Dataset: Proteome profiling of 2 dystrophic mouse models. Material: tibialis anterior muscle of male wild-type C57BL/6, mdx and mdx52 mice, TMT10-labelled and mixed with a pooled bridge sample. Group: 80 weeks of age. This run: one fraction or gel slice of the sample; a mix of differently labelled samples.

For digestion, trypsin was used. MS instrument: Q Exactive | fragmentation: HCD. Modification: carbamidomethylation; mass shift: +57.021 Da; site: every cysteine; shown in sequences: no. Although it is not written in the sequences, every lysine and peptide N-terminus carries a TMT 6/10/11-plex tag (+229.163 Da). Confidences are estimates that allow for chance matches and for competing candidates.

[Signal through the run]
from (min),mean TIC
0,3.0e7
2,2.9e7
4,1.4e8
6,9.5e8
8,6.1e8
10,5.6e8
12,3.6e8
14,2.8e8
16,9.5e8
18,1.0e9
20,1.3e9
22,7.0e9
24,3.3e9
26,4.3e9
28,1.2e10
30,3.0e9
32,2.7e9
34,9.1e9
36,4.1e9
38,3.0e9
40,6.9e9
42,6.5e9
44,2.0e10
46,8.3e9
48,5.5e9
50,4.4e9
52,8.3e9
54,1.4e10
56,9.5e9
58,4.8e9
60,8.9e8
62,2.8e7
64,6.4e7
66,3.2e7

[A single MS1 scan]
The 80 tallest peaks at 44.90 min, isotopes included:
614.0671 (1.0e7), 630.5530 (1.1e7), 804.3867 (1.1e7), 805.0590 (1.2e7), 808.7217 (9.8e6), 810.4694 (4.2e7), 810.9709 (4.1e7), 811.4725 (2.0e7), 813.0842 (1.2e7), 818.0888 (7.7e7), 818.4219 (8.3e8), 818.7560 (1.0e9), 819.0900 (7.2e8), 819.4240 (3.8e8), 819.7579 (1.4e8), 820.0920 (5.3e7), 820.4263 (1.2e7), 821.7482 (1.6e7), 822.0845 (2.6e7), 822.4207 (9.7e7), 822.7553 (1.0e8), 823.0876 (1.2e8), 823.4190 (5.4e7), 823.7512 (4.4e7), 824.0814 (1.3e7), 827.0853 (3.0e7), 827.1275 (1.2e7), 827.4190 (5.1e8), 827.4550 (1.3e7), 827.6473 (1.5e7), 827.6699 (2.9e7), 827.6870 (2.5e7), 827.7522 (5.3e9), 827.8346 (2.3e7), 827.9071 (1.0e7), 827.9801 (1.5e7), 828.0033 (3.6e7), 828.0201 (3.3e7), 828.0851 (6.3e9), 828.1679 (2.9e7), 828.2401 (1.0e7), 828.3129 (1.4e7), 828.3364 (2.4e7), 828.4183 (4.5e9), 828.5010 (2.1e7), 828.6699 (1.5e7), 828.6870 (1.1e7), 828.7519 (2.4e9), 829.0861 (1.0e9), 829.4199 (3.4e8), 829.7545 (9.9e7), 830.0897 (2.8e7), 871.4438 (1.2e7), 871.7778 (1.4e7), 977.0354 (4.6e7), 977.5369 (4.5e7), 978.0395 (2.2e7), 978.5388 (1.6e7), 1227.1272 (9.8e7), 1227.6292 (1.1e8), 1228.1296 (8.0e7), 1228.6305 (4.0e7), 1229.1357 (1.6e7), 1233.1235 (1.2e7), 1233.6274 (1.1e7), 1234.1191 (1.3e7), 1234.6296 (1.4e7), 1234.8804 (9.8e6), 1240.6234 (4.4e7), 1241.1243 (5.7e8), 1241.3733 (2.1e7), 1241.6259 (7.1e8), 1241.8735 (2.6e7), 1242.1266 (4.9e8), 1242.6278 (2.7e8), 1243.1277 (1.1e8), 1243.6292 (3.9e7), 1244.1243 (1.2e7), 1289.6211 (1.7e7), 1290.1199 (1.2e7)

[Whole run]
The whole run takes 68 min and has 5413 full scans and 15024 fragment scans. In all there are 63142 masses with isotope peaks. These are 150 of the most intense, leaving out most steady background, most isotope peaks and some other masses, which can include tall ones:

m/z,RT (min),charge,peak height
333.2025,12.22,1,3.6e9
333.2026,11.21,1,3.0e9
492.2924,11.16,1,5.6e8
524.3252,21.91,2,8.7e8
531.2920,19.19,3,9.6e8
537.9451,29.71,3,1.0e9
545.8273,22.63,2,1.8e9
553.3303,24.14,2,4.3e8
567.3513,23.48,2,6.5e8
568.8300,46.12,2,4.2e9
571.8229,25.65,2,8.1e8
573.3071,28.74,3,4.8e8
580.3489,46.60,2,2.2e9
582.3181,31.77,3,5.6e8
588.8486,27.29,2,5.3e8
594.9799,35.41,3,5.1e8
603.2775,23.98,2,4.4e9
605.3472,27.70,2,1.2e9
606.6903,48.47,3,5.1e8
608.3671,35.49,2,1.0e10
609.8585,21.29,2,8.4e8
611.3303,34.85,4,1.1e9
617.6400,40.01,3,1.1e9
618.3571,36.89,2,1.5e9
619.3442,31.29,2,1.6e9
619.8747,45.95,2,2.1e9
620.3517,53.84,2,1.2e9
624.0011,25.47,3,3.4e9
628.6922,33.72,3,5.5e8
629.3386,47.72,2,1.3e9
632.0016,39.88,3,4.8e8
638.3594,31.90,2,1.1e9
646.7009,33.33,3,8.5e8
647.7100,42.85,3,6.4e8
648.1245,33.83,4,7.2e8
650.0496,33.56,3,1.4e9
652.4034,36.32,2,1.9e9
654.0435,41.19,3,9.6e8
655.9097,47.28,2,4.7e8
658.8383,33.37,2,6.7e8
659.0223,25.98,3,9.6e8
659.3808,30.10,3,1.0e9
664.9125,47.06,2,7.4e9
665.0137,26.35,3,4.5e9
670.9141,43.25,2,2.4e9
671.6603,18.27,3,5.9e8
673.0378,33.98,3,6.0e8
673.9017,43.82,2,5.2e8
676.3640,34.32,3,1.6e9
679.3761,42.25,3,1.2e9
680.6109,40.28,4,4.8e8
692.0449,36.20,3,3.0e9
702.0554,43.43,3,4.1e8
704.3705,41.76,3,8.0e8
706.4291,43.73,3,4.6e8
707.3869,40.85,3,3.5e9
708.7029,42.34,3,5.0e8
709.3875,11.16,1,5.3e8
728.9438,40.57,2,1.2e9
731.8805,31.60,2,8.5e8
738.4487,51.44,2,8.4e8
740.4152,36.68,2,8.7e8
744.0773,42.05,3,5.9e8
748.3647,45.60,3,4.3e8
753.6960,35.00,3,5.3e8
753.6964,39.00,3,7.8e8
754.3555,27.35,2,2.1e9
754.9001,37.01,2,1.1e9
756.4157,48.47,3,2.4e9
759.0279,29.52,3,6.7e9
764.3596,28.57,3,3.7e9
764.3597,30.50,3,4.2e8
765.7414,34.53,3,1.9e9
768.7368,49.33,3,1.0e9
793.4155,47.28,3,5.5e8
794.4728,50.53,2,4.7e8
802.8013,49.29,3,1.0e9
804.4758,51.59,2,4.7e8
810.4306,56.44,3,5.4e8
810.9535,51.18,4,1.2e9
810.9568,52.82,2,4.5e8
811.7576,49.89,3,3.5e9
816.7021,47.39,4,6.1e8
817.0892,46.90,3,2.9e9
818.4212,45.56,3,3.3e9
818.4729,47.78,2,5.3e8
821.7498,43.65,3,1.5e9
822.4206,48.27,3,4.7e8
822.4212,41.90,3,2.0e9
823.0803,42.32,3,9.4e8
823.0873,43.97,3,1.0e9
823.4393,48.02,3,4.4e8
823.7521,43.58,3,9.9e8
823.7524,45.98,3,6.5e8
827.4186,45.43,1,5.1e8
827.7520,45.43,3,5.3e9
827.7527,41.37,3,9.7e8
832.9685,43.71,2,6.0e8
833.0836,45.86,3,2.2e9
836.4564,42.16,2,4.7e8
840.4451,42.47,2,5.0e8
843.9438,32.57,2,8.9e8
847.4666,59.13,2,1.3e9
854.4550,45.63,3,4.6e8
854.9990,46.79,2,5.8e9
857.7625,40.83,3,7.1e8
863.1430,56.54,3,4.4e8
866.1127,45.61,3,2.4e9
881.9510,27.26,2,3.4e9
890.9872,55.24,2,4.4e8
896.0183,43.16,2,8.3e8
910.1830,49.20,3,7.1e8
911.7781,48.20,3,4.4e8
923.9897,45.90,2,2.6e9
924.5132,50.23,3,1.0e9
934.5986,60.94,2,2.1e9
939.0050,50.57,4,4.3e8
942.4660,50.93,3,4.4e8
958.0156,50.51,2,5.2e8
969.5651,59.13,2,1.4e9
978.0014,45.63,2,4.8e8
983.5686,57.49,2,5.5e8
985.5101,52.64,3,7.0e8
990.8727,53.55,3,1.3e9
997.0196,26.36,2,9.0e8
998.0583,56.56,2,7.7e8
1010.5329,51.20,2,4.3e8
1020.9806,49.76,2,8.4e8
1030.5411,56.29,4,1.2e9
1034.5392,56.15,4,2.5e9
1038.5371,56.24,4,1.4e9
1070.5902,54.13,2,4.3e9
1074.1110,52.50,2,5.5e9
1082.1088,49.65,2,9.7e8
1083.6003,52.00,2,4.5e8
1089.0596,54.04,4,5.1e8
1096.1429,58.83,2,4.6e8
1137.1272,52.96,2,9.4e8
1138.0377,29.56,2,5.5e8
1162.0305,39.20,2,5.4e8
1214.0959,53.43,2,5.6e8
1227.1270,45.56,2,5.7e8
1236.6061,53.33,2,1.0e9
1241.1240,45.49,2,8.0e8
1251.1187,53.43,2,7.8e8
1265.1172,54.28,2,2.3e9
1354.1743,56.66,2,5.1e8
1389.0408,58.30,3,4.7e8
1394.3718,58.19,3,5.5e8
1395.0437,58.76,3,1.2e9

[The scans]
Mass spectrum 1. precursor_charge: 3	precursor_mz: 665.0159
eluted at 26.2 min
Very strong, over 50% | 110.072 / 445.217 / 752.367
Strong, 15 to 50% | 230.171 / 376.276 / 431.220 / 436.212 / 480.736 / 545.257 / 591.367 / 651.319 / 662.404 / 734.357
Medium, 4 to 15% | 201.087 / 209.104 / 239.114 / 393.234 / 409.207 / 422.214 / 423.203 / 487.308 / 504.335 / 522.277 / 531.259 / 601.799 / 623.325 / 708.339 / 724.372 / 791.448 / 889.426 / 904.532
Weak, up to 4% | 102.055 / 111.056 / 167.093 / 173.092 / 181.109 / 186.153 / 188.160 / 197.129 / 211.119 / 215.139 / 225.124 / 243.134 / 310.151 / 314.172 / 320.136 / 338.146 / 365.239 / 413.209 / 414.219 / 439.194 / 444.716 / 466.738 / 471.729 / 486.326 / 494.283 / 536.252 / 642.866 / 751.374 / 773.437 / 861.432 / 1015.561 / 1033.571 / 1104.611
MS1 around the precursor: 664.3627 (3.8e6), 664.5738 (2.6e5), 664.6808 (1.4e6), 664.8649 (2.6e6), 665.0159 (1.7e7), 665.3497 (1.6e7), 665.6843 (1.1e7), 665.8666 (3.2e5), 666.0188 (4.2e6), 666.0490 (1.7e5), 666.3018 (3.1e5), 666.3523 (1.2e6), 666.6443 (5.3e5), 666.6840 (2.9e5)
Ranking:
- YEETHAELEASQK (prob. 99%)
Source protein: Myosin-1 (Myh1, Q5SX40) (or a close relative)
Matched peaks: 376.276 y1+ +K; 504.335 y2+ +Q; 591.367 y3+ +S; 662.404 y4+ +A; 791.448 y5+ +E; 904.532 y6+ +L; 1033.571 y7+ +E; 1104.611 y8+ +A; 393.234 b1+ +Y; 522.277 b2+ +E; 651.319 b3+ +E; 752.367 b4+ +T; 889.426 b5+ +H; 445.217 b5++; 480.736 b6++ +A; 545.257 b7++ +E; 601.799 b8++ +L; 486.326 y2-H2O+; 487.308 y2-NH3+; 773.437 y5-H2O+; 1015.561 y7-H2O+; 734.357 b4-H2O+; 436.212 b5-H2O++; 471.729 b6-H2O++; 536.252 b7-H2O++; 365.239 a1+; 494.283 a2+; 623.325 a3+; 724.372 a4+; 861.432 a5+; 173.092 internal AE-CO; 181.109 internal HA-CO; 201.087 internal AE; 209.104 internal HA; 211.119 internal TH-CO; 215.139 internal EL-CO; 225.124 internal EL-H2O; 239.114 internal TH; 243.134 internal EL; 310.151 internal THA; 314.172 internal AEL; 320.136 internal HAE-H2O; 338.146 internal HAE; 439.194 internal ETHA; 102.055 E immonium; 110.072 H immonium; 230.171 tag ion

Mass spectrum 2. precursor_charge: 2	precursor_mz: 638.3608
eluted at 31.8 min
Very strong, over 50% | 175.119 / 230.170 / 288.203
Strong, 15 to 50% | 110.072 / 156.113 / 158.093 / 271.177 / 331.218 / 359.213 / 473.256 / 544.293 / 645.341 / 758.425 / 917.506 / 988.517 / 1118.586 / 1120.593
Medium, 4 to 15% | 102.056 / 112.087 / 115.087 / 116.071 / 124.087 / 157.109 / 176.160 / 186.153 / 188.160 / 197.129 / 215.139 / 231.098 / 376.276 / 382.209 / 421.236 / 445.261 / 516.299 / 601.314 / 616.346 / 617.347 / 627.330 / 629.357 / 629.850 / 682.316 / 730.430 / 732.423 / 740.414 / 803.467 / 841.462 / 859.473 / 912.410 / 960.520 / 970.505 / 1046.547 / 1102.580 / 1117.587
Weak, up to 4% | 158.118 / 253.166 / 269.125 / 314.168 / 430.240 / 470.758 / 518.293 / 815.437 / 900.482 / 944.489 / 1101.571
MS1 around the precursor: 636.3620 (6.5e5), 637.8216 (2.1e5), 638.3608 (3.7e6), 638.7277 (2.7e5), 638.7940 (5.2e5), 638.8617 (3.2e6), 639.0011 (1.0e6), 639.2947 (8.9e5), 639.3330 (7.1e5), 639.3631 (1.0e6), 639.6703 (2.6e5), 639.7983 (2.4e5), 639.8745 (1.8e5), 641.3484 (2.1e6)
Ranking:
- ENATLTELR (prob. 99%)
Source protein: Tropomodulin-4 (Tmod4, Q9JLH8)
Matched peaks: 175.119 y1+ +R; 288.203 y2+ +L; 518.293 y4+ +TE; 732.423 y6+ +TL; 803.467 y7+ +A; 917.506 y8+ +N; 359.213 b1+ +E; 473.256 b2+ +N; 544.293 b3+ +A; 645.341 b4+ +T; 758.425 b5+ +L; 859.473 b6+ +T; 988.517 b7+ +E; 157.109 y1-H2O+; 158.093 y1-NH3+; 271.177 y2-NH3+; 900.482 y8-NH3+; 627.330 b4-H2O+; 740.414 b5-H2O+; 841.462 b6-H2O+; 970.505 b7-H2O+; 331.218 a1+; 445.261 a2+; 516.299 a3+; 617.347 a4+; 730.430 a5+; 960.520 a7+; 629.357 p-H2O++; 629.850 p-NH3++; 197.129 internal TL-H2O; 215.139 internal TL; 231.098 internal TE; 102.056 E immonium; 112.087 R-NH3 immonium; 230.170 tag ion

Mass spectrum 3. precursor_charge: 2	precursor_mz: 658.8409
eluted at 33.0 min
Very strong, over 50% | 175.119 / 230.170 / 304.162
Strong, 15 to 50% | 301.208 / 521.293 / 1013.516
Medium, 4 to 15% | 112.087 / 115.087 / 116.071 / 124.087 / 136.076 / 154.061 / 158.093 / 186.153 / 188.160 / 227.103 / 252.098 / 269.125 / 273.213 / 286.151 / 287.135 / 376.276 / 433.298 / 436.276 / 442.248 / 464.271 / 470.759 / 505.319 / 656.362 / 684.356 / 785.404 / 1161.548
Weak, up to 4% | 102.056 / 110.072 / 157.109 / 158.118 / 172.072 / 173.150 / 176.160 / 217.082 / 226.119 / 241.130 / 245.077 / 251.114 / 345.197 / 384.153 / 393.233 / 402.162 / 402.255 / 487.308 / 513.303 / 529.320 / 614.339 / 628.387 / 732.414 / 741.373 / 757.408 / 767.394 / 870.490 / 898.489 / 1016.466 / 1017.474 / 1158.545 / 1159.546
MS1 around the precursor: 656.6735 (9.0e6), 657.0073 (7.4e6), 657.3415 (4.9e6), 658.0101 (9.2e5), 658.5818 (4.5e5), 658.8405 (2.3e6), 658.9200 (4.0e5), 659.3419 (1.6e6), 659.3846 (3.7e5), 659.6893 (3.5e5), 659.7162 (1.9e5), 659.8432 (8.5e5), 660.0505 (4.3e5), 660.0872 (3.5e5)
Ranking:
- AYGYTLDER (prob. 99%)
Source protein: Nebulin (Neb, A0A571BF58)
Matched peaks: 175.119 y1+ +R; 304.162 y2+ +E; 1016.466 y8+; 301.208 b1+ +A; 464.271 b2+ +Y; 521.293 b3+ +G; 684.356 b4+ +Y; 785.404 b5+ +T; 898.489 b6+ +L; 1013.516 b7+ +D; 157.109 y1-H2O+; 158.093 y1-NH3+; 286.151 y2-H2O+; 287.135 y2-NH3+; 402.162 y3-NH3+; 767.394 b5-H2O+; 273.213 a1+; 436.276 a2+; 656.362 a4+; 757.408 a5+; 870.490 a6+; 217.082 internal DE-CO; 245.077 internal DE; 384.153 internal YGY; 102.056 E immonium; 112.087 R-NH3 immonium; 136.076 Y immonium; 230.170 tag ion; 1017.474 y8+ 13C

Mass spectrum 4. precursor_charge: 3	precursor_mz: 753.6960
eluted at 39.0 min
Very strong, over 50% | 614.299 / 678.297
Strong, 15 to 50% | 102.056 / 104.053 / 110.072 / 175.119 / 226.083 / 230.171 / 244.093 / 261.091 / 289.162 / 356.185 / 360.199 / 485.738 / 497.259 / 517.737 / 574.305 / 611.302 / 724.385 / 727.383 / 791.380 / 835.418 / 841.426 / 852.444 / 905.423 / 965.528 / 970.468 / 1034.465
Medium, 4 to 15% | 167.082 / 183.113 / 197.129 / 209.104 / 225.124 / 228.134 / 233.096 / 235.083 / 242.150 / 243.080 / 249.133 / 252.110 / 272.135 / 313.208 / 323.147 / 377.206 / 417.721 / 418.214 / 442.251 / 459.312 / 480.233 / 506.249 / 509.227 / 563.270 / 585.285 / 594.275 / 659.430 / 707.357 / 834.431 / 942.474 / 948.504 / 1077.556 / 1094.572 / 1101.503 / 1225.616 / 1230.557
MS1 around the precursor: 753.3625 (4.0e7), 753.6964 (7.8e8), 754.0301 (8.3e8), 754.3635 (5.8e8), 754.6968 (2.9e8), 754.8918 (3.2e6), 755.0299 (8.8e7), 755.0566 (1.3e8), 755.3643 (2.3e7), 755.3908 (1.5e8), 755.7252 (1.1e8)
Ranking:
- M(+15.99)EGDLNEMEIQLNHANR (prob. 99%)
Source protein: Myosin-4 (Myh4, Q5SX39) (or a close relative)
Matched peaks: 175.119 y1+ +R; 289.162 y2+ +N; 360.199 y3+ +A; 497.259 y4+ +H; 249.133 y4++; 611.302 y5+ +N; 724.385 y6+ +L; 852.444 y7+ +Q; 965.528 y8+ +I; 1094.572 y9+ +E; 1225.616 y10+ +M; 585.285 y15+++; 377.206 b1+ +M(+15.99); 506.249 b2+ +E; 563.270 b3+ +G; 678.297 b4+ +D; 791.380 b5+ +L; 905.423 b6+ +N; 1034.465 b7+ +E; 272.135 y2-NH3+; 480.233 y4-NH3+; 594.275 y5-NH3+; 707.357 y6-NH3+; 835.418 y7-NH3+; 418.214 y7-NH3++; 948.504 y8-NH3+; 442.251 b2-CH4SO+; 614.299 b4-CH4SO+; 727.383 b5-CH4SO+; 841.426 b6-CH4SO+; 970.468 b7-CH4SO+; 1101.503 b8-CH4SO+; 1230.557 b9-CH4SO+; 209.104 internal HA; 226.083 internal NE-H2O; 228.134 internal LN; 233.096 internal EM-CO; 242.150 internal IQ; 243.080 internal EM-H2O; 244.093 internal NE; 252.110 internal NH; 261.091 internal EM; 323.147 internal NHA; 102.056 E immonium; 104.053 M immonium; 110.072 H immonium; 230.171 tag ion

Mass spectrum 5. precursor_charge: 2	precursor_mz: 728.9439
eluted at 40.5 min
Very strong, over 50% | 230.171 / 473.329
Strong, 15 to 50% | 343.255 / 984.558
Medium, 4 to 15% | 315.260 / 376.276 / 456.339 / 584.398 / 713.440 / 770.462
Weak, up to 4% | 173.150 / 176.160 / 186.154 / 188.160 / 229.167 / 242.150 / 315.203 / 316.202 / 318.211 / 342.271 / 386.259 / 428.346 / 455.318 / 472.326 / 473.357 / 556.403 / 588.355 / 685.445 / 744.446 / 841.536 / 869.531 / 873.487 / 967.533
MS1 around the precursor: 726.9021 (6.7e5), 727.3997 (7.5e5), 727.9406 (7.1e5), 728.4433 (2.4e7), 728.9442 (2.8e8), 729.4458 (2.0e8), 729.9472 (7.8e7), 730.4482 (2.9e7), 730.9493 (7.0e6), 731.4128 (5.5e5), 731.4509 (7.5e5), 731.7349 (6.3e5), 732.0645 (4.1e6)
Ranking:
- ILQEGVDPK (prob. 99%)
Source protein: Trifunctional enzyme subunit alpha, mitochondrial (Hadha, Q8BMS1)
Matched peaks: 376.276 y1+ +K; 473.329 y2+ +P; 588.355 y3+ +D; 744.446 y5+ +GV; 873.487 y6+ +E; 343.255 b1+ +I; 456.339 b2+ +L; 584.398 b3+ +Q; 713.440 b4+ +E; 770.462 b5+ +G; 869.531 b6+ +V; 984.558 b7+ +D; 455.318 y2-H2O+; 967.533 b7-NH3+; 315.260 a1+; 428.346 a2+; 556.403 a3+; 685.445 a4+; 841.536 a6+; 242.150 internal LQ; 230.171 tag ion

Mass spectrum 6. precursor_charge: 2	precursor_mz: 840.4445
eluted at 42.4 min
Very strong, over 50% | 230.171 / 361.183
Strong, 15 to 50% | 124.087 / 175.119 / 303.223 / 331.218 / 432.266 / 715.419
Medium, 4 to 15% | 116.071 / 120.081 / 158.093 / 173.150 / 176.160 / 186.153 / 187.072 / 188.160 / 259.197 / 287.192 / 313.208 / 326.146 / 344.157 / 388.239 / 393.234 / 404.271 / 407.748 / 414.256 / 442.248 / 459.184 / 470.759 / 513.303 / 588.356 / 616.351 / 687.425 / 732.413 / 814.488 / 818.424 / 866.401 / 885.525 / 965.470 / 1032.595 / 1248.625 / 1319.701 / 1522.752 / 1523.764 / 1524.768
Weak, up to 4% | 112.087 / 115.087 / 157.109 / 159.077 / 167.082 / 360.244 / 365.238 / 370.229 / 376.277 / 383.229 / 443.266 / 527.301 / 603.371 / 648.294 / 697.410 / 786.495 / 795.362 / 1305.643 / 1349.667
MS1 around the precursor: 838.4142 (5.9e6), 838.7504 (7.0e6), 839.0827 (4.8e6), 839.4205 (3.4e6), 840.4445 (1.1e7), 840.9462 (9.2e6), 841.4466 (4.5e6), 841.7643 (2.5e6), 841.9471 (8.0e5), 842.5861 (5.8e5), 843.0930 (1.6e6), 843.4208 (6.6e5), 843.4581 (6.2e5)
Ranking:
- TTPSVVAFTADGER (prob. 99%)
Source protein: Stress-70 protein, mitochondrial (Hspa9, P38647)
Matched peaks: 175.119 y1+ +R; 361.183 y3+ +GE; 648.294 y6+ +TAD; 795.362 y7+ +F; 866.401 y8+ +A; 965.470 y9+ +V; 1248.625 y12+ +PSV; 1349.667 y13+ +T; 331.218 b1+ +T; 432.266 b2+ +T; 616.351 b4+ +PS; 715.419 b5+ +V; 814.488 b6+ +V; 885.525 b7+ +A; 1032.595 b8+ +F; 1319.701 b11+ +TAD; 157.109 y1-H2O+; 158.093 y1-NH3+; 344.157 y3-NH3+; 459.184 y4-NH3+; 414.256 b2-H2O+; 697.410 b5-H2O+; 303.223 a1+; 404.271 a2+; 588.356 a4+; 687.425 a5+; 786.495 a6+; 159.077 internal AD-CO; 187.072 internal AD; 383.229 internal PSVV; 112.087 R-NH3 immonium; 120.081 F immonium; 230.171 tag ion

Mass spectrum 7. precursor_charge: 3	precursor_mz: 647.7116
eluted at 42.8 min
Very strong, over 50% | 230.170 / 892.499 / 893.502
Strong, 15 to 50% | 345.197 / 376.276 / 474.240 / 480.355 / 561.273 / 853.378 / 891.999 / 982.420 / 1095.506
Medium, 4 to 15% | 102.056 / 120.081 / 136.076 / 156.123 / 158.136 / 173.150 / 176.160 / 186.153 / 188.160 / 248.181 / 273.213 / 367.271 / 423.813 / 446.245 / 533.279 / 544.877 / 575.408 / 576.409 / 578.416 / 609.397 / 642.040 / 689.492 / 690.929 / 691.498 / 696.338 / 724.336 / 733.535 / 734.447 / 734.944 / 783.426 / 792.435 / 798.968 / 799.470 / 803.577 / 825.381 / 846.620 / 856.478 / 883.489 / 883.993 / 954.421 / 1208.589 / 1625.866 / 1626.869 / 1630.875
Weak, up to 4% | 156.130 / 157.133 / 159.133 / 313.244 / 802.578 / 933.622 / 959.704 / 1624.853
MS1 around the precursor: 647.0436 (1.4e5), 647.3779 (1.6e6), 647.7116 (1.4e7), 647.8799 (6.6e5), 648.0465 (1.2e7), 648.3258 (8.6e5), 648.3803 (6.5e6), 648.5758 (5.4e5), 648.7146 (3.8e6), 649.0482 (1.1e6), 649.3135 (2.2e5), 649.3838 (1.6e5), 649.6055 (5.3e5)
Ranking:
- DESYEELLKK (prob. 99%)
Source protein: Titin (Ttn, A2ASS6)
Matched peaks: 376.276 y1+ +K; 733.535 y2+ +K; 367.271 y2++; 846.620 y3+ +L; 423.813 y3++; 959.704 y4+ +L; 480.355 y4++; 544.877 y5++ +E; 609.397 y6++ +E; 690.929 y7++ +Y; 734.447 y8++ +S; 798.968 y9++ +E; 345.197 b1+ +D; 474.240 b2+ +E; 561.273 b3+ +S; 724.336 b4+ +Y; 853.378 b5+ +E; 982.420 b6+ +E; 1095.506 b7+ +L; 1208.589 b8+ +L; 783.426 b9++ +K; 446.245 a2+; 533.279 a3+; 696.338 a4+; 825.381 a5+; 954.421 a6+; 642.040 p-NH3+++; 102.056 E immonium; 136.076 Y immonium; 230.170 tag ion; 734.944 y8++ 13C; 799.470 y9++ 13C

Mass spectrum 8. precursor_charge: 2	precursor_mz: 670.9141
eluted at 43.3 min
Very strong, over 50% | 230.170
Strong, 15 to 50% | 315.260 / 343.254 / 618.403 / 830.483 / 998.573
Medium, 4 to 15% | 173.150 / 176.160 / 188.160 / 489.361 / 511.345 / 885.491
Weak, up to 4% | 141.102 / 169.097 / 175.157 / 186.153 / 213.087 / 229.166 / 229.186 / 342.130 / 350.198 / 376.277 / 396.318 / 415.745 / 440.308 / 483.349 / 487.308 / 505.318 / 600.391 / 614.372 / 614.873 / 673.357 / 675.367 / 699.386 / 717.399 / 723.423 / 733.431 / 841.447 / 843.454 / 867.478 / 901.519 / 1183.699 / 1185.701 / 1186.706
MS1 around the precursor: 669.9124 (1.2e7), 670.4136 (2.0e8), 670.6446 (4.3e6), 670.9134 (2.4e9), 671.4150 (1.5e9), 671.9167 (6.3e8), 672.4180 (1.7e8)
Ranking:
- LPAPDEKI (prob. 99%)
Source protein: Glycogen phosphorylase, muscle form (Pygm, Q9WUB3)
Matched peaks: 489.361 y2+ +KI; 618.403 y3+ +E; 733.431 y4+ +D; 830.483 y5+ +P; 415.745 y5++; 901.519 y6+ +A; 998.573 y7+ +P; 343.254 b1+ +L; 440.308 b2+ +P; 511.345 b3+ +A; 723.423 b5+ +PD; 600.391 y3-H2O+; 315.260 a1+; 483.349 a3+; 141.102 internal PA-CO; 169.097 internal PA; 213.087 internal PD; 342.130 internal PDE; 487.308 internal EK; 699.386 internal PDEK; 867.478 internal PAPDEK; 230.170 tag ion

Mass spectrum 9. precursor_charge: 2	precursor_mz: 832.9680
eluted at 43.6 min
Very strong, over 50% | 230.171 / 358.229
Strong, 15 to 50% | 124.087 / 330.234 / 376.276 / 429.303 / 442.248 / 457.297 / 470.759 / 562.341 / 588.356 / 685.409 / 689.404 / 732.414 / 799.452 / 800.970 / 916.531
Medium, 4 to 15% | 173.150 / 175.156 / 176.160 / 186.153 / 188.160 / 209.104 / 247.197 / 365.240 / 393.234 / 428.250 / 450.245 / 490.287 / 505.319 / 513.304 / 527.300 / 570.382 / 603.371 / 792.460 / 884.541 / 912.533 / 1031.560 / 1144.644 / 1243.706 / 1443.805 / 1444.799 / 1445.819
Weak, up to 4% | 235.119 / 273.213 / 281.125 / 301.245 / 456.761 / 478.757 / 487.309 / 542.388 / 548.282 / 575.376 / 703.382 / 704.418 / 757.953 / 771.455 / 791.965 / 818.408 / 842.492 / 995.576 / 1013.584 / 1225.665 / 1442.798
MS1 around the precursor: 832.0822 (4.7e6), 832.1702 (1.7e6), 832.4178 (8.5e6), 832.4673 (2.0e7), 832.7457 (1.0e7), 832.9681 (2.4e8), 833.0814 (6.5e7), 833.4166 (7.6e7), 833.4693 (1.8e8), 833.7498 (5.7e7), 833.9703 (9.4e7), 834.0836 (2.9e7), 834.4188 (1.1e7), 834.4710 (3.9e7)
Ranking:
- QVLDNLTM(+15.99)EK (prob. 99%)
Source protein: Keratin, type I cytoskeletal 9 (KRT9, P35527, Homo sapiens) (or a close relative), a common contaminant
Matched peaks: 376.276 y1+ +K; 505.319 y2+ +E; 548.282 y7++; 358.229 b1+ +Q; 457.297 b2+ +V; 570.382 b3+ +L; 685.409 b4+ +D; 799.452 b5+ +N; 912.533 b6+ +L; 1013.584 b7+ +T; 487.309 y2-H2O+; 588.356 y3-CH4SO+; 689.404 y4-CH4SO+; 916.531 y6-CH4SO+; 1031.560 y7-CH4SO+; 1144.644 y8-CH4SO+; 1243.706 y9-CH4SO+; 995.576 b7-H2O+; 1225.665 b9-CH4SO+; 330.234 a1+; 429.303 a2+; 542.388 a3+; 771.455 a5+; 884.541 a6+; 800.970 p-CH4SO++; 230.171 tag ion

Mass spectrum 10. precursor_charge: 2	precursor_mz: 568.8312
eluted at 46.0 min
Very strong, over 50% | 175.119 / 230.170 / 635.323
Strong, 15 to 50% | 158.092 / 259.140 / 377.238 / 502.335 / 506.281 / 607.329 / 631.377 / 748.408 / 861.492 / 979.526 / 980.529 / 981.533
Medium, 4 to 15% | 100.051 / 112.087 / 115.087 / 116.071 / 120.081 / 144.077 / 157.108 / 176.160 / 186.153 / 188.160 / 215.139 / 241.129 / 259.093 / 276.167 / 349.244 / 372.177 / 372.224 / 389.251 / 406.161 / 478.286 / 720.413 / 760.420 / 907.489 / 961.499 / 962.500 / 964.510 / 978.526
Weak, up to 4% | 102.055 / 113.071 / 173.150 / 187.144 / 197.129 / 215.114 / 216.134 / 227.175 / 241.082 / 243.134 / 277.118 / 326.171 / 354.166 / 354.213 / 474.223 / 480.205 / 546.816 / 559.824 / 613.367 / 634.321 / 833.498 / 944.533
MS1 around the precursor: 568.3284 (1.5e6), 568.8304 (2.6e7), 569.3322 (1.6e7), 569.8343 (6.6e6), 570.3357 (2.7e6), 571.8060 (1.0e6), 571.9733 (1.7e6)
Ranking:
- FEEILTR (prob. 99%)
Source protein: Creatine kinase M-type (Ckm, P07310)
Matched peaks: 175.119 y1+ +R; 276.167 y2+ +T; 389.251 y3+ +L; 502.335 y4+ +I; 631.377 y5+ +E; 760.420 y6+ +E; 377.238 b1+ +F; 506.281 b2+ +E; 635.323 b3+ +E; 748.408 b4+ +I; 861.492 b5+ +L; 157.108 y1-H2O+; 158.092 y1-NH3+; 259.140 y2-NH3+; 372.224 y3-NH3+; 613.367 y5-H2O+; 944.533 b6-H2O+; 349.244 a1+; 478.286 a2+; 607.329 a3+; 720.413 a4+; 833.498 a5+; 559.824 p-H2O++; 187.144 internal LT-CO; 197.129 internal LT-H2O; 215.139 internal LT; 227.175 internal IL; 241.082 internal EE-H2O; 243.134 internal EI; 259.093 internal EE; 354.166 internal EEI-H2O; 372.177 internal EEI; 102.055 E immonium; 112.087 R-NH3 immonium; 120.081 F immonium; 230.170 tag ion

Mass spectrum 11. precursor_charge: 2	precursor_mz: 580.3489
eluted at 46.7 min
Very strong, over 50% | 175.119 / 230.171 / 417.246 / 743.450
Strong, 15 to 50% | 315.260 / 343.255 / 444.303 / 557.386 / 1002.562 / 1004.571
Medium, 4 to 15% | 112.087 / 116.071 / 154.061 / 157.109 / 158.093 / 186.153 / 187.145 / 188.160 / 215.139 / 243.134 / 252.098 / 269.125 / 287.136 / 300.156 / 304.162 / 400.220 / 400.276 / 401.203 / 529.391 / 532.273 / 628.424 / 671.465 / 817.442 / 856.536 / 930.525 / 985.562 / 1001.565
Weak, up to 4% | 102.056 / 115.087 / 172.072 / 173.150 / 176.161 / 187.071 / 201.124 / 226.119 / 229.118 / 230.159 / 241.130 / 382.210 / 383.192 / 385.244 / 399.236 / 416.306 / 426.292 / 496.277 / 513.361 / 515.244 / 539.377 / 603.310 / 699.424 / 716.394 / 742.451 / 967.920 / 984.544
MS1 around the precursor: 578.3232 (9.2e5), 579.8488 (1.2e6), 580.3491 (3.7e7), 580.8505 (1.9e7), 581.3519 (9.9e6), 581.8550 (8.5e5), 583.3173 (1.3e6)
Ranking:
- LTLADIER (prob. 99%)
Source protein: Electrogenic aspartate/glutamate antiporter SLC25A12, mitochondrial (Slc25a12, Q8BH59)
Matched peaks: 175.119 y1+ +R; 304.162 y2+ +E; 417.246 y3+ +I; 532.273 y4+ +D; 603.310 y5+ +A; 716.394 y6+ +L; 817.442 y7+ +T; 343.255 b1+ +L; 444.303 b2+ +T; 557.386 b3+ +L; 628.424 b4+ +A; 743.450 b5+ +D; 856.536 b6+ +I; 157.109 y1-H2O+; 158.093 y1-NH3+; 287.136 y2-NH3+; 399.236 y3-H2O+; 400.220 y3-NH3+; 515.244 y4-NH3+; 426.292 b2-H2O+; 539.377 b3-H2O+; 315.260 a1+; 416.306 a2+; 529.391 a3+; 187.071 internal AD; 187.145 internal TL-CO; 201.124 internal DI-CO; 215.139 internal TL; 229.118 internal DI; 243.134 internal IE; 300.156 internal LAD; 401.203 internal TLAD; 102.056 E immonium; 112.087 R-NH3 immonium; 230.171 tag ion

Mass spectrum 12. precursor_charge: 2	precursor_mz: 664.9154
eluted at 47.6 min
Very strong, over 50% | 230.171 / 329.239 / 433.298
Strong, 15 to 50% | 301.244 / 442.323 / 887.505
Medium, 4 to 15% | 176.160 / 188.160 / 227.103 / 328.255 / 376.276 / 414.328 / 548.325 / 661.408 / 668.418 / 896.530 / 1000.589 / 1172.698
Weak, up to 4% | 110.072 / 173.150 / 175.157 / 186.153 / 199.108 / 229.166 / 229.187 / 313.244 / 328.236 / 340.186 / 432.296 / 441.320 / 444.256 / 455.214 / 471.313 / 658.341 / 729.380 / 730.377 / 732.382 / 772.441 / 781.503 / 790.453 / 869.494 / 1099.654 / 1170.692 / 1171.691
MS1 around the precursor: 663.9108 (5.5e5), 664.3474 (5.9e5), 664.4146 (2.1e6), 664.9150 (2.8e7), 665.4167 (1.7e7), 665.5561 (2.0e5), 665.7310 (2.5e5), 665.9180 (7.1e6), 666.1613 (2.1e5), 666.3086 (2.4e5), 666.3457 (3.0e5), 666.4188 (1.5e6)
Ranking:
- VIPELN(+0.98)GK (prob. 99%)
Source protein: Glyceraldehyde-3-phosphate dehydrogenase (Gapdh, P16858)
Matched peaks: 376.276 y1+ +K; 433.298 y2+ +G; 548.325 y3+ +N(+0.98); 661.408 y4+ +L; 790.453 y5+ +E; 887.505 y6+ +P; 444.256 y6++; 1000.589 y7+ +I; 329.239 b1+ +V; 442.323 b2+ +I; 668.418 b4+ +PE; 781.503 b5+ +L; 896.530 b6+ +N(+0.98); 772.441 y5-H2O+; 869.494 y6-H2O+; 301.244 a1+; 414.328 a2+; 199.108 internal PE-CO; 227.103 internal PE; 340.186 internal IPE; 455.214 internal PELN(+0.98); 230.171 tag ion

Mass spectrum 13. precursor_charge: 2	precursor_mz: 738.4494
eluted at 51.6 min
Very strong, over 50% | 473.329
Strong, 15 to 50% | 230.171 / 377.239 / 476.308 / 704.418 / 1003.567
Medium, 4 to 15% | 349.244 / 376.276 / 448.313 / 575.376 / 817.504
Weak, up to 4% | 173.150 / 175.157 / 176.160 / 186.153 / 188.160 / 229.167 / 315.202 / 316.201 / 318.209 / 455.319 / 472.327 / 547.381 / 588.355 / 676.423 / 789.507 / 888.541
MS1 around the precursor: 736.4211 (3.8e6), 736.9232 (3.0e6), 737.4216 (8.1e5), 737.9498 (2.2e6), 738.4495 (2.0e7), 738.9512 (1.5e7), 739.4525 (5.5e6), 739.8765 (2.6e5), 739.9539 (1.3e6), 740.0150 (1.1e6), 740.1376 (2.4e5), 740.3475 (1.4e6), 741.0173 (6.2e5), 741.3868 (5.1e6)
Ranking:
- FVVELADPK (prob. 99%)
Source protein: Myosin-binding protein C, slow-type (Mybpc1, Q6P6L5)
Matched peaks: 376.276 y1+ +K; 473.329 y2+ +P; 588.355 y3+ +D; 377.239 b1+ +F; 476.308 b2+ +V; 575.376 b3+ +V; 704.418 b4+ +E; 817.504 b5+ +L; 888.541 b6+ +A; 1003.567 b7+ +D; 455.319 y2-H2O+; 349.244 a1+; 448.313 a2+; 547.381 a3+; 676.423 a4+; 789.507 a5+; 230.171 tag ion

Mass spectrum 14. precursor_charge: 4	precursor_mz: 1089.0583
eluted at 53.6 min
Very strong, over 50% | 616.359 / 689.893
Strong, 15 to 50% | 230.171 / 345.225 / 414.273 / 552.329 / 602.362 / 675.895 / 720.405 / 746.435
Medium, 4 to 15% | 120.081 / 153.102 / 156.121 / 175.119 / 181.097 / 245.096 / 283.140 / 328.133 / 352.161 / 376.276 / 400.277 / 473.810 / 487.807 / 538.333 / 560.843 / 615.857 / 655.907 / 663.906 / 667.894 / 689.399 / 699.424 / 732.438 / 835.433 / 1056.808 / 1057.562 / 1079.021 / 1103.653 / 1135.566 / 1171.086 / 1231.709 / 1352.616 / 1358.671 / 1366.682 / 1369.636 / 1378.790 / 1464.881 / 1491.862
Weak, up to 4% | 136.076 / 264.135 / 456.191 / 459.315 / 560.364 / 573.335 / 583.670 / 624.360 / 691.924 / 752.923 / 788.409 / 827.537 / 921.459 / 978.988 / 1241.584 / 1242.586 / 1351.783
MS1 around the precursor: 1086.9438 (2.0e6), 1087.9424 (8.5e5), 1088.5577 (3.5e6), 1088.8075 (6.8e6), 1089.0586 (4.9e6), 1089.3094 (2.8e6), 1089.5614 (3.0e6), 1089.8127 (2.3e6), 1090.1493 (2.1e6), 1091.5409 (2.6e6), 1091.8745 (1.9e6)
Ranking:
- KIEFEQFLPM(+15.99)M(+15.99)QAISNNKDQGGYEDFVEGLR (prob. 90%)
Source protein: Myosin light chain 1/3, skeletal muscle isoform (Myl1, P05977)
Matched peaks: 175.119 y1+ +R; 345.225 y3+ +GL; 573.335 y5+ +VE; 720.405 y6+ +F; 835.433 y7+ +D; 1241.584 y11+; 1369.636 y12+ +Q; 921.459 y14++ +KD; 1079.021 y17++ +SNN; 1135.566 y18++ +I; 1171.086 y19++ +A; 1352.616 y12-NH3+; 120.081 F immonium; 136.076 Y immonium; 230.171 tag ion; 1242.586 y11+ 13C

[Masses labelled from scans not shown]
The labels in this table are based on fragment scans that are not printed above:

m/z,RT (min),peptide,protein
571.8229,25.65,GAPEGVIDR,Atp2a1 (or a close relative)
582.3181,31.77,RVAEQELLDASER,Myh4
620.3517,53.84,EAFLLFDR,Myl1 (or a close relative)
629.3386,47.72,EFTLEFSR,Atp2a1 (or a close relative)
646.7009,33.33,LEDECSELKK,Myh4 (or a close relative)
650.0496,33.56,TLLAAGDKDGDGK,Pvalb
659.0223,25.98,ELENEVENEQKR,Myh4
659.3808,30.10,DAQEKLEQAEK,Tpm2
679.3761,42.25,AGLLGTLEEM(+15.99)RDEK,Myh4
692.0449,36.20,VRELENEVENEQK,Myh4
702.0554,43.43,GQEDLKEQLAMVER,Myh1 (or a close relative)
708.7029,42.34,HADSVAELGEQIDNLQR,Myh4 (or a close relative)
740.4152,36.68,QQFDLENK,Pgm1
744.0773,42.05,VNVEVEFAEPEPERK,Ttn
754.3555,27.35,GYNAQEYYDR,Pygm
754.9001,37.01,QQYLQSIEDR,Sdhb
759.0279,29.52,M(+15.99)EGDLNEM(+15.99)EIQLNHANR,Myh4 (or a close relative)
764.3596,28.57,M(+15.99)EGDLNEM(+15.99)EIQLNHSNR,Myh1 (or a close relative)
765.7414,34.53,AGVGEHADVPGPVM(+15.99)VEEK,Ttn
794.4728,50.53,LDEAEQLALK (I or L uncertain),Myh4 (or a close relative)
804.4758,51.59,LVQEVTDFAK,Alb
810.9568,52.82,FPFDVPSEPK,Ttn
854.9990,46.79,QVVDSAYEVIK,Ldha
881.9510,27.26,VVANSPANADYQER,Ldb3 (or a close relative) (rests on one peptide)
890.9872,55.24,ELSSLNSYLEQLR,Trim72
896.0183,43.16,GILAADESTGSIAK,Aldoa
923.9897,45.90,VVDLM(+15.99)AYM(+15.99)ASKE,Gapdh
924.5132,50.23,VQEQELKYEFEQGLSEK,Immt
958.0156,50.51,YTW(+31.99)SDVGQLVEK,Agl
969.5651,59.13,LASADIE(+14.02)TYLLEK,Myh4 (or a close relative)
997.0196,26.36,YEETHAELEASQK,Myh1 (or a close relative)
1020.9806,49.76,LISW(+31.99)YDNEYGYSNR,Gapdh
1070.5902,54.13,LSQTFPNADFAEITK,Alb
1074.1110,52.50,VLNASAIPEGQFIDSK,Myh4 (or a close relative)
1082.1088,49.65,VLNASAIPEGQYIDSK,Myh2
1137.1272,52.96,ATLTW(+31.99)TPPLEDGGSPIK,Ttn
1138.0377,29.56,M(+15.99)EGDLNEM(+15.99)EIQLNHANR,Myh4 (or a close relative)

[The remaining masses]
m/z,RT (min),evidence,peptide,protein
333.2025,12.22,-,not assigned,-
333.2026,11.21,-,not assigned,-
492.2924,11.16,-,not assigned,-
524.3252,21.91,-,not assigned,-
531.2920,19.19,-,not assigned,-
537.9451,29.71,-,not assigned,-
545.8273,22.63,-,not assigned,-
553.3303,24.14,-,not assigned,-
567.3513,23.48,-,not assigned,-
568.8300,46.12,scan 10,FEEILTR,Ckm
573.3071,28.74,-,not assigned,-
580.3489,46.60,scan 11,LTLADIER,Slc25a12
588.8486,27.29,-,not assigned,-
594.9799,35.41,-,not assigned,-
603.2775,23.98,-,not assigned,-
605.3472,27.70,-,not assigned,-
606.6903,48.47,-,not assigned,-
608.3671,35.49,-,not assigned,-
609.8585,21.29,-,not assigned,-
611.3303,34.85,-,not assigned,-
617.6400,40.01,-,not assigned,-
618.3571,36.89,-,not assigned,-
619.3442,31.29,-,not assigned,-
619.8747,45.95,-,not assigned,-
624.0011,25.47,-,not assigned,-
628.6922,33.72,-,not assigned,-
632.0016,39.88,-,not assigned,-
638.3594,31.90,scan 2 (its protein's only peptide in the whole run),ENATLTELR,Tmod4 (rests on one peptide)
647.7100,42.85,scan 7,DESYEELLKK,Ttn
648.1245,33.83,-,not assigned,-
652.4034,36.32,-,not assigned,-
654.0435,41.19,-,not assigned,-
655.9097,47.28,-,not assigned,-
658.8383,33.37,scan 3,AYGYTLDER,Neb
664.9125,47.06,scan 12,VIPELN(+0.98)GK,Gapdh
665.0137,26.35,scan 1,YEETHAELEASQK,Myh1 (or a close relative)
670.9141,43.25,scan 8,LPAPDEKI,Pygm
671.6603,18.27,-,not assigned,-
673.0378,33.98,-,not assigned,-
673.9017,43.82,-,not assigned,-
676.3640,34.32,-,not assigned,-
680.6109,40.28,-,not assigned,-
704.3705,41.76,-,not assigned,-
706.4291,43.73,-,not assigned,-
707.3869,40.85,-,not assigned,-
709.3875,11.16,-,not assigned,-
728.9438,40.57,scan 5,ILQEGVDPK,Hadha
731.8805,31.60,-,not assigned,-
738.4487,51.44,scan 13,FVVELADPK,Mybpc1
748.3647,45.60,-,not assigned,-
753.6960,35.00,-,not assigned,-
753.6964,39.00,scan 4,M(+15.99)EGDLNEMEIQLNHANR,Myh4 (or a close relative)
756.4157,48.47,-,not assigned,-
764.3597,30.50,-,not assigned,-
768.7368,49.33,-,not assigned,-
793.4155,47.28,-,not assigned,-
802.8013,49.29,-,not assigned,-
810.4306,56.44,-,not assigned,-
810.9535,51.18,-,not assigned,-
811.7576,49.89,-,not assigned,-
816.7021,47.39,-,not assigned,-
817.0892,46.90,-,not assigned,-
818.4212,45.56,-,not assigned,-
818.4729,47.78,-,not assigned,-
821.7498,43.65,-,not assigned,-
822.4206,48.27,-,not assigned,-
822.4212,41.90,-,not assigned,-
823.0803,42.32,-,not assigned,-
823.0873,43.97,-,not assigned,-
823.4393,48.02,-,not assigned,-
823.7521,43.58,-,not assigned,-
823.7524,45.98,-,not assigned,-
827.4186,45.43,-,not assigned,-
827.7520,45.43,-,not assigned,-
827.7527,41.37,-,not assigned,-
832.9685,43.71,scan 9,QVLDNLTM(+15.99)EK,"KRT9 of Homo sapiens (or a close relative), a contaminant"
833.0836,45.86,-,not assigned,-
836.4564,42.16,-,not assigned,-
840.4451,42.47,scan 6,TTPSVVAFTADGER,Hspa9
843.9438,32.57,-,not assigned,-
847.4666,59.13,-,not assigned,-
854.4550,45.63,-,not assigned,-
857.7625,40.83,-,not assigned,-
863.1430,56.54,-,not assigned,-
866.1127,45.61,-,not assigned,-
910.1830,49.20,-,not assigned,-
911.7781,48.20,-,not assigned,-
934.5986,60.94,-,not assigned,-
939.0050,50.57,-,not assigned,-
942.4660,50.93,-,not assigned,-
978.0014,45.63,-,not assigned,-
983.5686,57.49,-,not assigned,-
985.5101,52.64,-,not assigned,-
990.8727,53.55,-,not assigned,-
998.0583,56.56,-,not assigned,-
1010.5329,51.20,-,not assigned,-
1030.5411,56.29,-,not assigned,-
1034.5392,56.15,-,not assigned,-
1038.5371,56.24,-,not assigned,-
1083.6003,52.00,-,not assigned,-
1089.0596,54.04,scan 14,KIEFEQFLPM(+15.99)M(+15.99)QAISNNKDQGGYEDFVEGLR,Myl1
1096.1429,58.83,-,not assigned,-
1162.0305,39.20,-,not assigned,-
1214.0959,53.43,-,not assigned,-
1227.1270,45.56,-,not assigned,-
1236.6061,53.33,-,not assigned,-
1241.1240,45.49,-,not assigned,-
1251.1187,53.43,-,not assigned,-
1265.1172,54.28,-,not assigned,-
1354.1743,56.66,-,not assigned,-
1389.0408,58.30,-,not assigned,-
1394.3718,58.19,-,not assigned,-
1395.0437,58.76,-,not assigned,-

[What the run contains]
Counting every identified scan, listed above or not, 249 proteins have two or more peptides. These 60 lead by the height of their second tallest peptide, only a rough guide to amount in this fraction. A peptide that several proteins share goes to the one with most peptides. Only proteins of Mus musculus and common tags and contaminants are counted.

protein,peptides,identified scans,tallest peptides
"Myosin-4 (Myh4, Q5SX39)",113,213,6.7e9 5.5e9 3.0e9
"Myosin-1 (Myh1, Q5SX40)",28,75,4.5e9 3.7e9 3.4e9
"Glyceraldehyde-3-phosphate dehydrogenase (Gapdh, P16858)",3,18,7.4e9 2.6e9 8.4e8
"Glycogen phosphorylase, muscle form (Pygm, Q9WUB3)",18,31,2.4e9 2.1e9 8.8e8
"Titin (Ttn, A2ASS6)",258,335,1.9e9 1.6e9 9.4e8
"Myosin light chain 1/3, skeletal muscle isoform (Myl1, P05977)",9,25,8.4e9 1.2e9 5.1e8
"Creatine kinase M-type (Ckm, P07310)",12,27,4.2e9 1.1e9 8.2e7
"Sarcoplasmic/endoplasmic reticulum calcium ATPase 1 (Atp2a1, Q8R429)",20,31,1.3e9 8.1e8 5.9e8
"Actin, alpha skeletal muscle (Acta1, P68134)",10,17,9.3e8 6.0e8 3.2e8
"Trifunctional enzyme subunit alpha, mitochondrial (Hadha, Q8BMS1)",7,12,1.2e9 5.5e8 4.9e7
"Albumin (Alb, P07724)",10,15,4.3e9 4.7e8 1.8e8
"Tropomyosin alpha-1 chain (Tpm1, P58771)",24,47,4.1e8 3.8e8 2.3e8
"Myosin regulatory light chain 11 (Myl11, P97457)",16,43,3.8e8 3.5e8 3.4e8
"Tropomyosin beta chain (Tpm2, P58774)",14,21,1.0e9 3.1e8 3.0e8
"Myomesin 2 (Myom2, Q14BI5)",19,23,3.9e8 2.5e8 1.9e8
"Fructose-bisphosphate aldolase A (Aldoa, P05064)",13,17,8.3e8 2.4e8 1.7e8
"Stress-70 protein, mitochondrial (Hspa9, P38647)",5,6,5.0e8 2.1e8 8.3e7
"Nebulin (Neb, A0A571BF58)",79,92,6.7e8 1.3e8 1.2e8
"Troponin T, fast skeletal muscle (Tnnt3, Q9QZ47)",13,20,2.6e8 1.3e8 4.9e7
"AHNAK nucleoprotein (Ahnak, E9Q616)",8,9,1.0e8 1.0e8 1.4e7
"L-lactate dehydrogenase A chain (Ldha, P06151)",5,9,5.8e9 1.0e8 3.7e7
"Voltage-dependent L-type calcium channel subunit alpha-1S (Cacna1s, Q02789)",4,6,3.3e8 9.9e7 9.0e6
"Troponin C, skeletal muscle (Tnnc2, P20801)",5,6,1.5e8 9.6e7 1.6e7
"Myosin-binding protein C, fast-type (Mybpc2, Q5XKE0)",16,18,2.2e8 8.0e7 3.4e7
"Beta-enolase (Eno3, P21550)",12,15,3.8e8 7.9e7 5.8e7
"Carbonic anhydrase 3 (Ca3, P16015)",6,7,1.1e8 7.9e7 1.4e7
"Adenylate kinase isoenzyme 1 (Ak1, Q9R0Y5)",7,11,1.8e8 7.2e7 5.0e7
"Pyruvate kinase PKM (Pkm, P52480)",7,8,1.4e8 6.6e7 4.3e7
"Alpha-1-antitrypsin 1-2 (Serpina1b, P22599)",2,3,7.0e7 5.7e7
"Alpha-actinin-3 (Actn3, O88990)",20,25,1.2e8 5.3e7 4.9e7
"ATP synthase F(1) complex catalytic subunit beta, mitochondrial (Atp5f1b, P56480)",8,10,1.7e8 5.3e7 2.7e7
"Cytochrome c oxidase subunit 2 (Mtco2, P00405)",2,5,3.4e8 5.2e7
"Succinate dehydrogenase [ubiquinone] iron-sulfur subunit, mitochondrial (Sdhb, Q9CQA3)",4,5,1.1e9 5.0e7 1.8e7
"Striated muscle-specific serine/threonine-protein kinase (Speg, Q62407)",4,5,1.1e8 4.8e7 2.5e7
"Parvalbumin alpha (Pvalb, P32848)",5,11,1.4e9 4.6e7 1.6e7
"Malate dehydrogenase, mitochondrial (Mdh2, P08249)",5,5,7.5e7 4.6e7 1.4e7
"Myomesin-1 (Myom1, Q62234)",19,23,1.1e8 4.5e7 3.2e7
"Calmodulin-1 (Calm1, P0DP26)",5,6,1.5e8 4.5e7 7.6e6
"Tripartite motif-containing protein 72 (Trim72, Q1XH17)",3,4,4.4e8 4.4e7 1.6e7
"Myosin-binding protein C, slow-type (Mybpc1, Q6P6L5)",16,16,8.4e8 4.2e7 3.0e7
"CAP-Gly domain-containing linker protein 1 (Clip1, Q922J3)",3,4,6.5e7 4.2e7 1.1e7
"ATP synthase F(1) complex subunit alpha, mitochondrial (Atp5f1a, Q03265)",8,8,1.3e8 4.1e7 3.6e7
"Alpha-actinin-2 (Actn2, Q9JI91)",15,22,5.2e7 4.0e7 2.4e7
"Asparagine--tRNA ligase, cytoplasmic (Nars1, Q8BP47)",2,3,5.9e7 3.9e7
"Keratin, type II cytoskeletal 1 (KRT1, P04264, Homo sapiens), a common contaminant",8,8,5.6e7 3.8e7 8.6e6
"Laminin subunit beta-1 (Lamb1, P02469)",3,3,3.5e7 3.4e7 1.4e6
"Desmin (Des, P31001)",11,13,3.8e7 3.2e7 3.2e7
"Phosphoglucomutase-1 (Pgm1, Q9D0F9)",9,10,8.7e8 2.9e7 9.6e6
"Sarcalumenin (Srl, Q7TQ48)",9,11,5.8e7 2.7e7 2.4e7
"ATP-dependent 6-phosphofructokinase, muscle type (Pfkm, P47857)",4,5,5.5e7 2.6e7 1.7e7
"Cytochrome b-c1 complex subunit Rieske, mitochondrial (Uqcrfs1, Q9CR68)",3,4,5.3e7 2.6e7 4.6e6
"PDZ and LIM domain protein 3 (Pdlim3, A0A1B0GSX6)",2,3,4.4e7 2.6e7
"Protein unc-45 homolog B (Unc45b, Q8CGY6)",2,2,2.7e7 2.6e7
"Aconitate hydratase, mitochondrial (Aco2, Q99KI0)",9,12,9.8e7 2.3e7 2.2e7
"Glucose-6-phosphate isomerase (Gpi, P06745)",5,6,1.4e8 2.2e7 2.2e7
"Keratin, type I cytoskeletal 16 (KRT16, P08779, Homo sapiens), a common contaminant",3,3,4.0e7 2.1e7 3.3e6
"Plectin (Plec, Q9QXS1)",35,35,2.8e7 2.0e7 1.2e7
"Beta-globin (Hbbt1, A8DUK2)",3,3,2.0e7 1.9e7 3.0e6
"Lon protease homolog, mitochondrial (Lonp1, Q8CGK3)",4,6,4.7e7 1.8e7 4.6e6
"Myosin-8 (Myh8, P13542)",2,2,4.9e7 1.8e7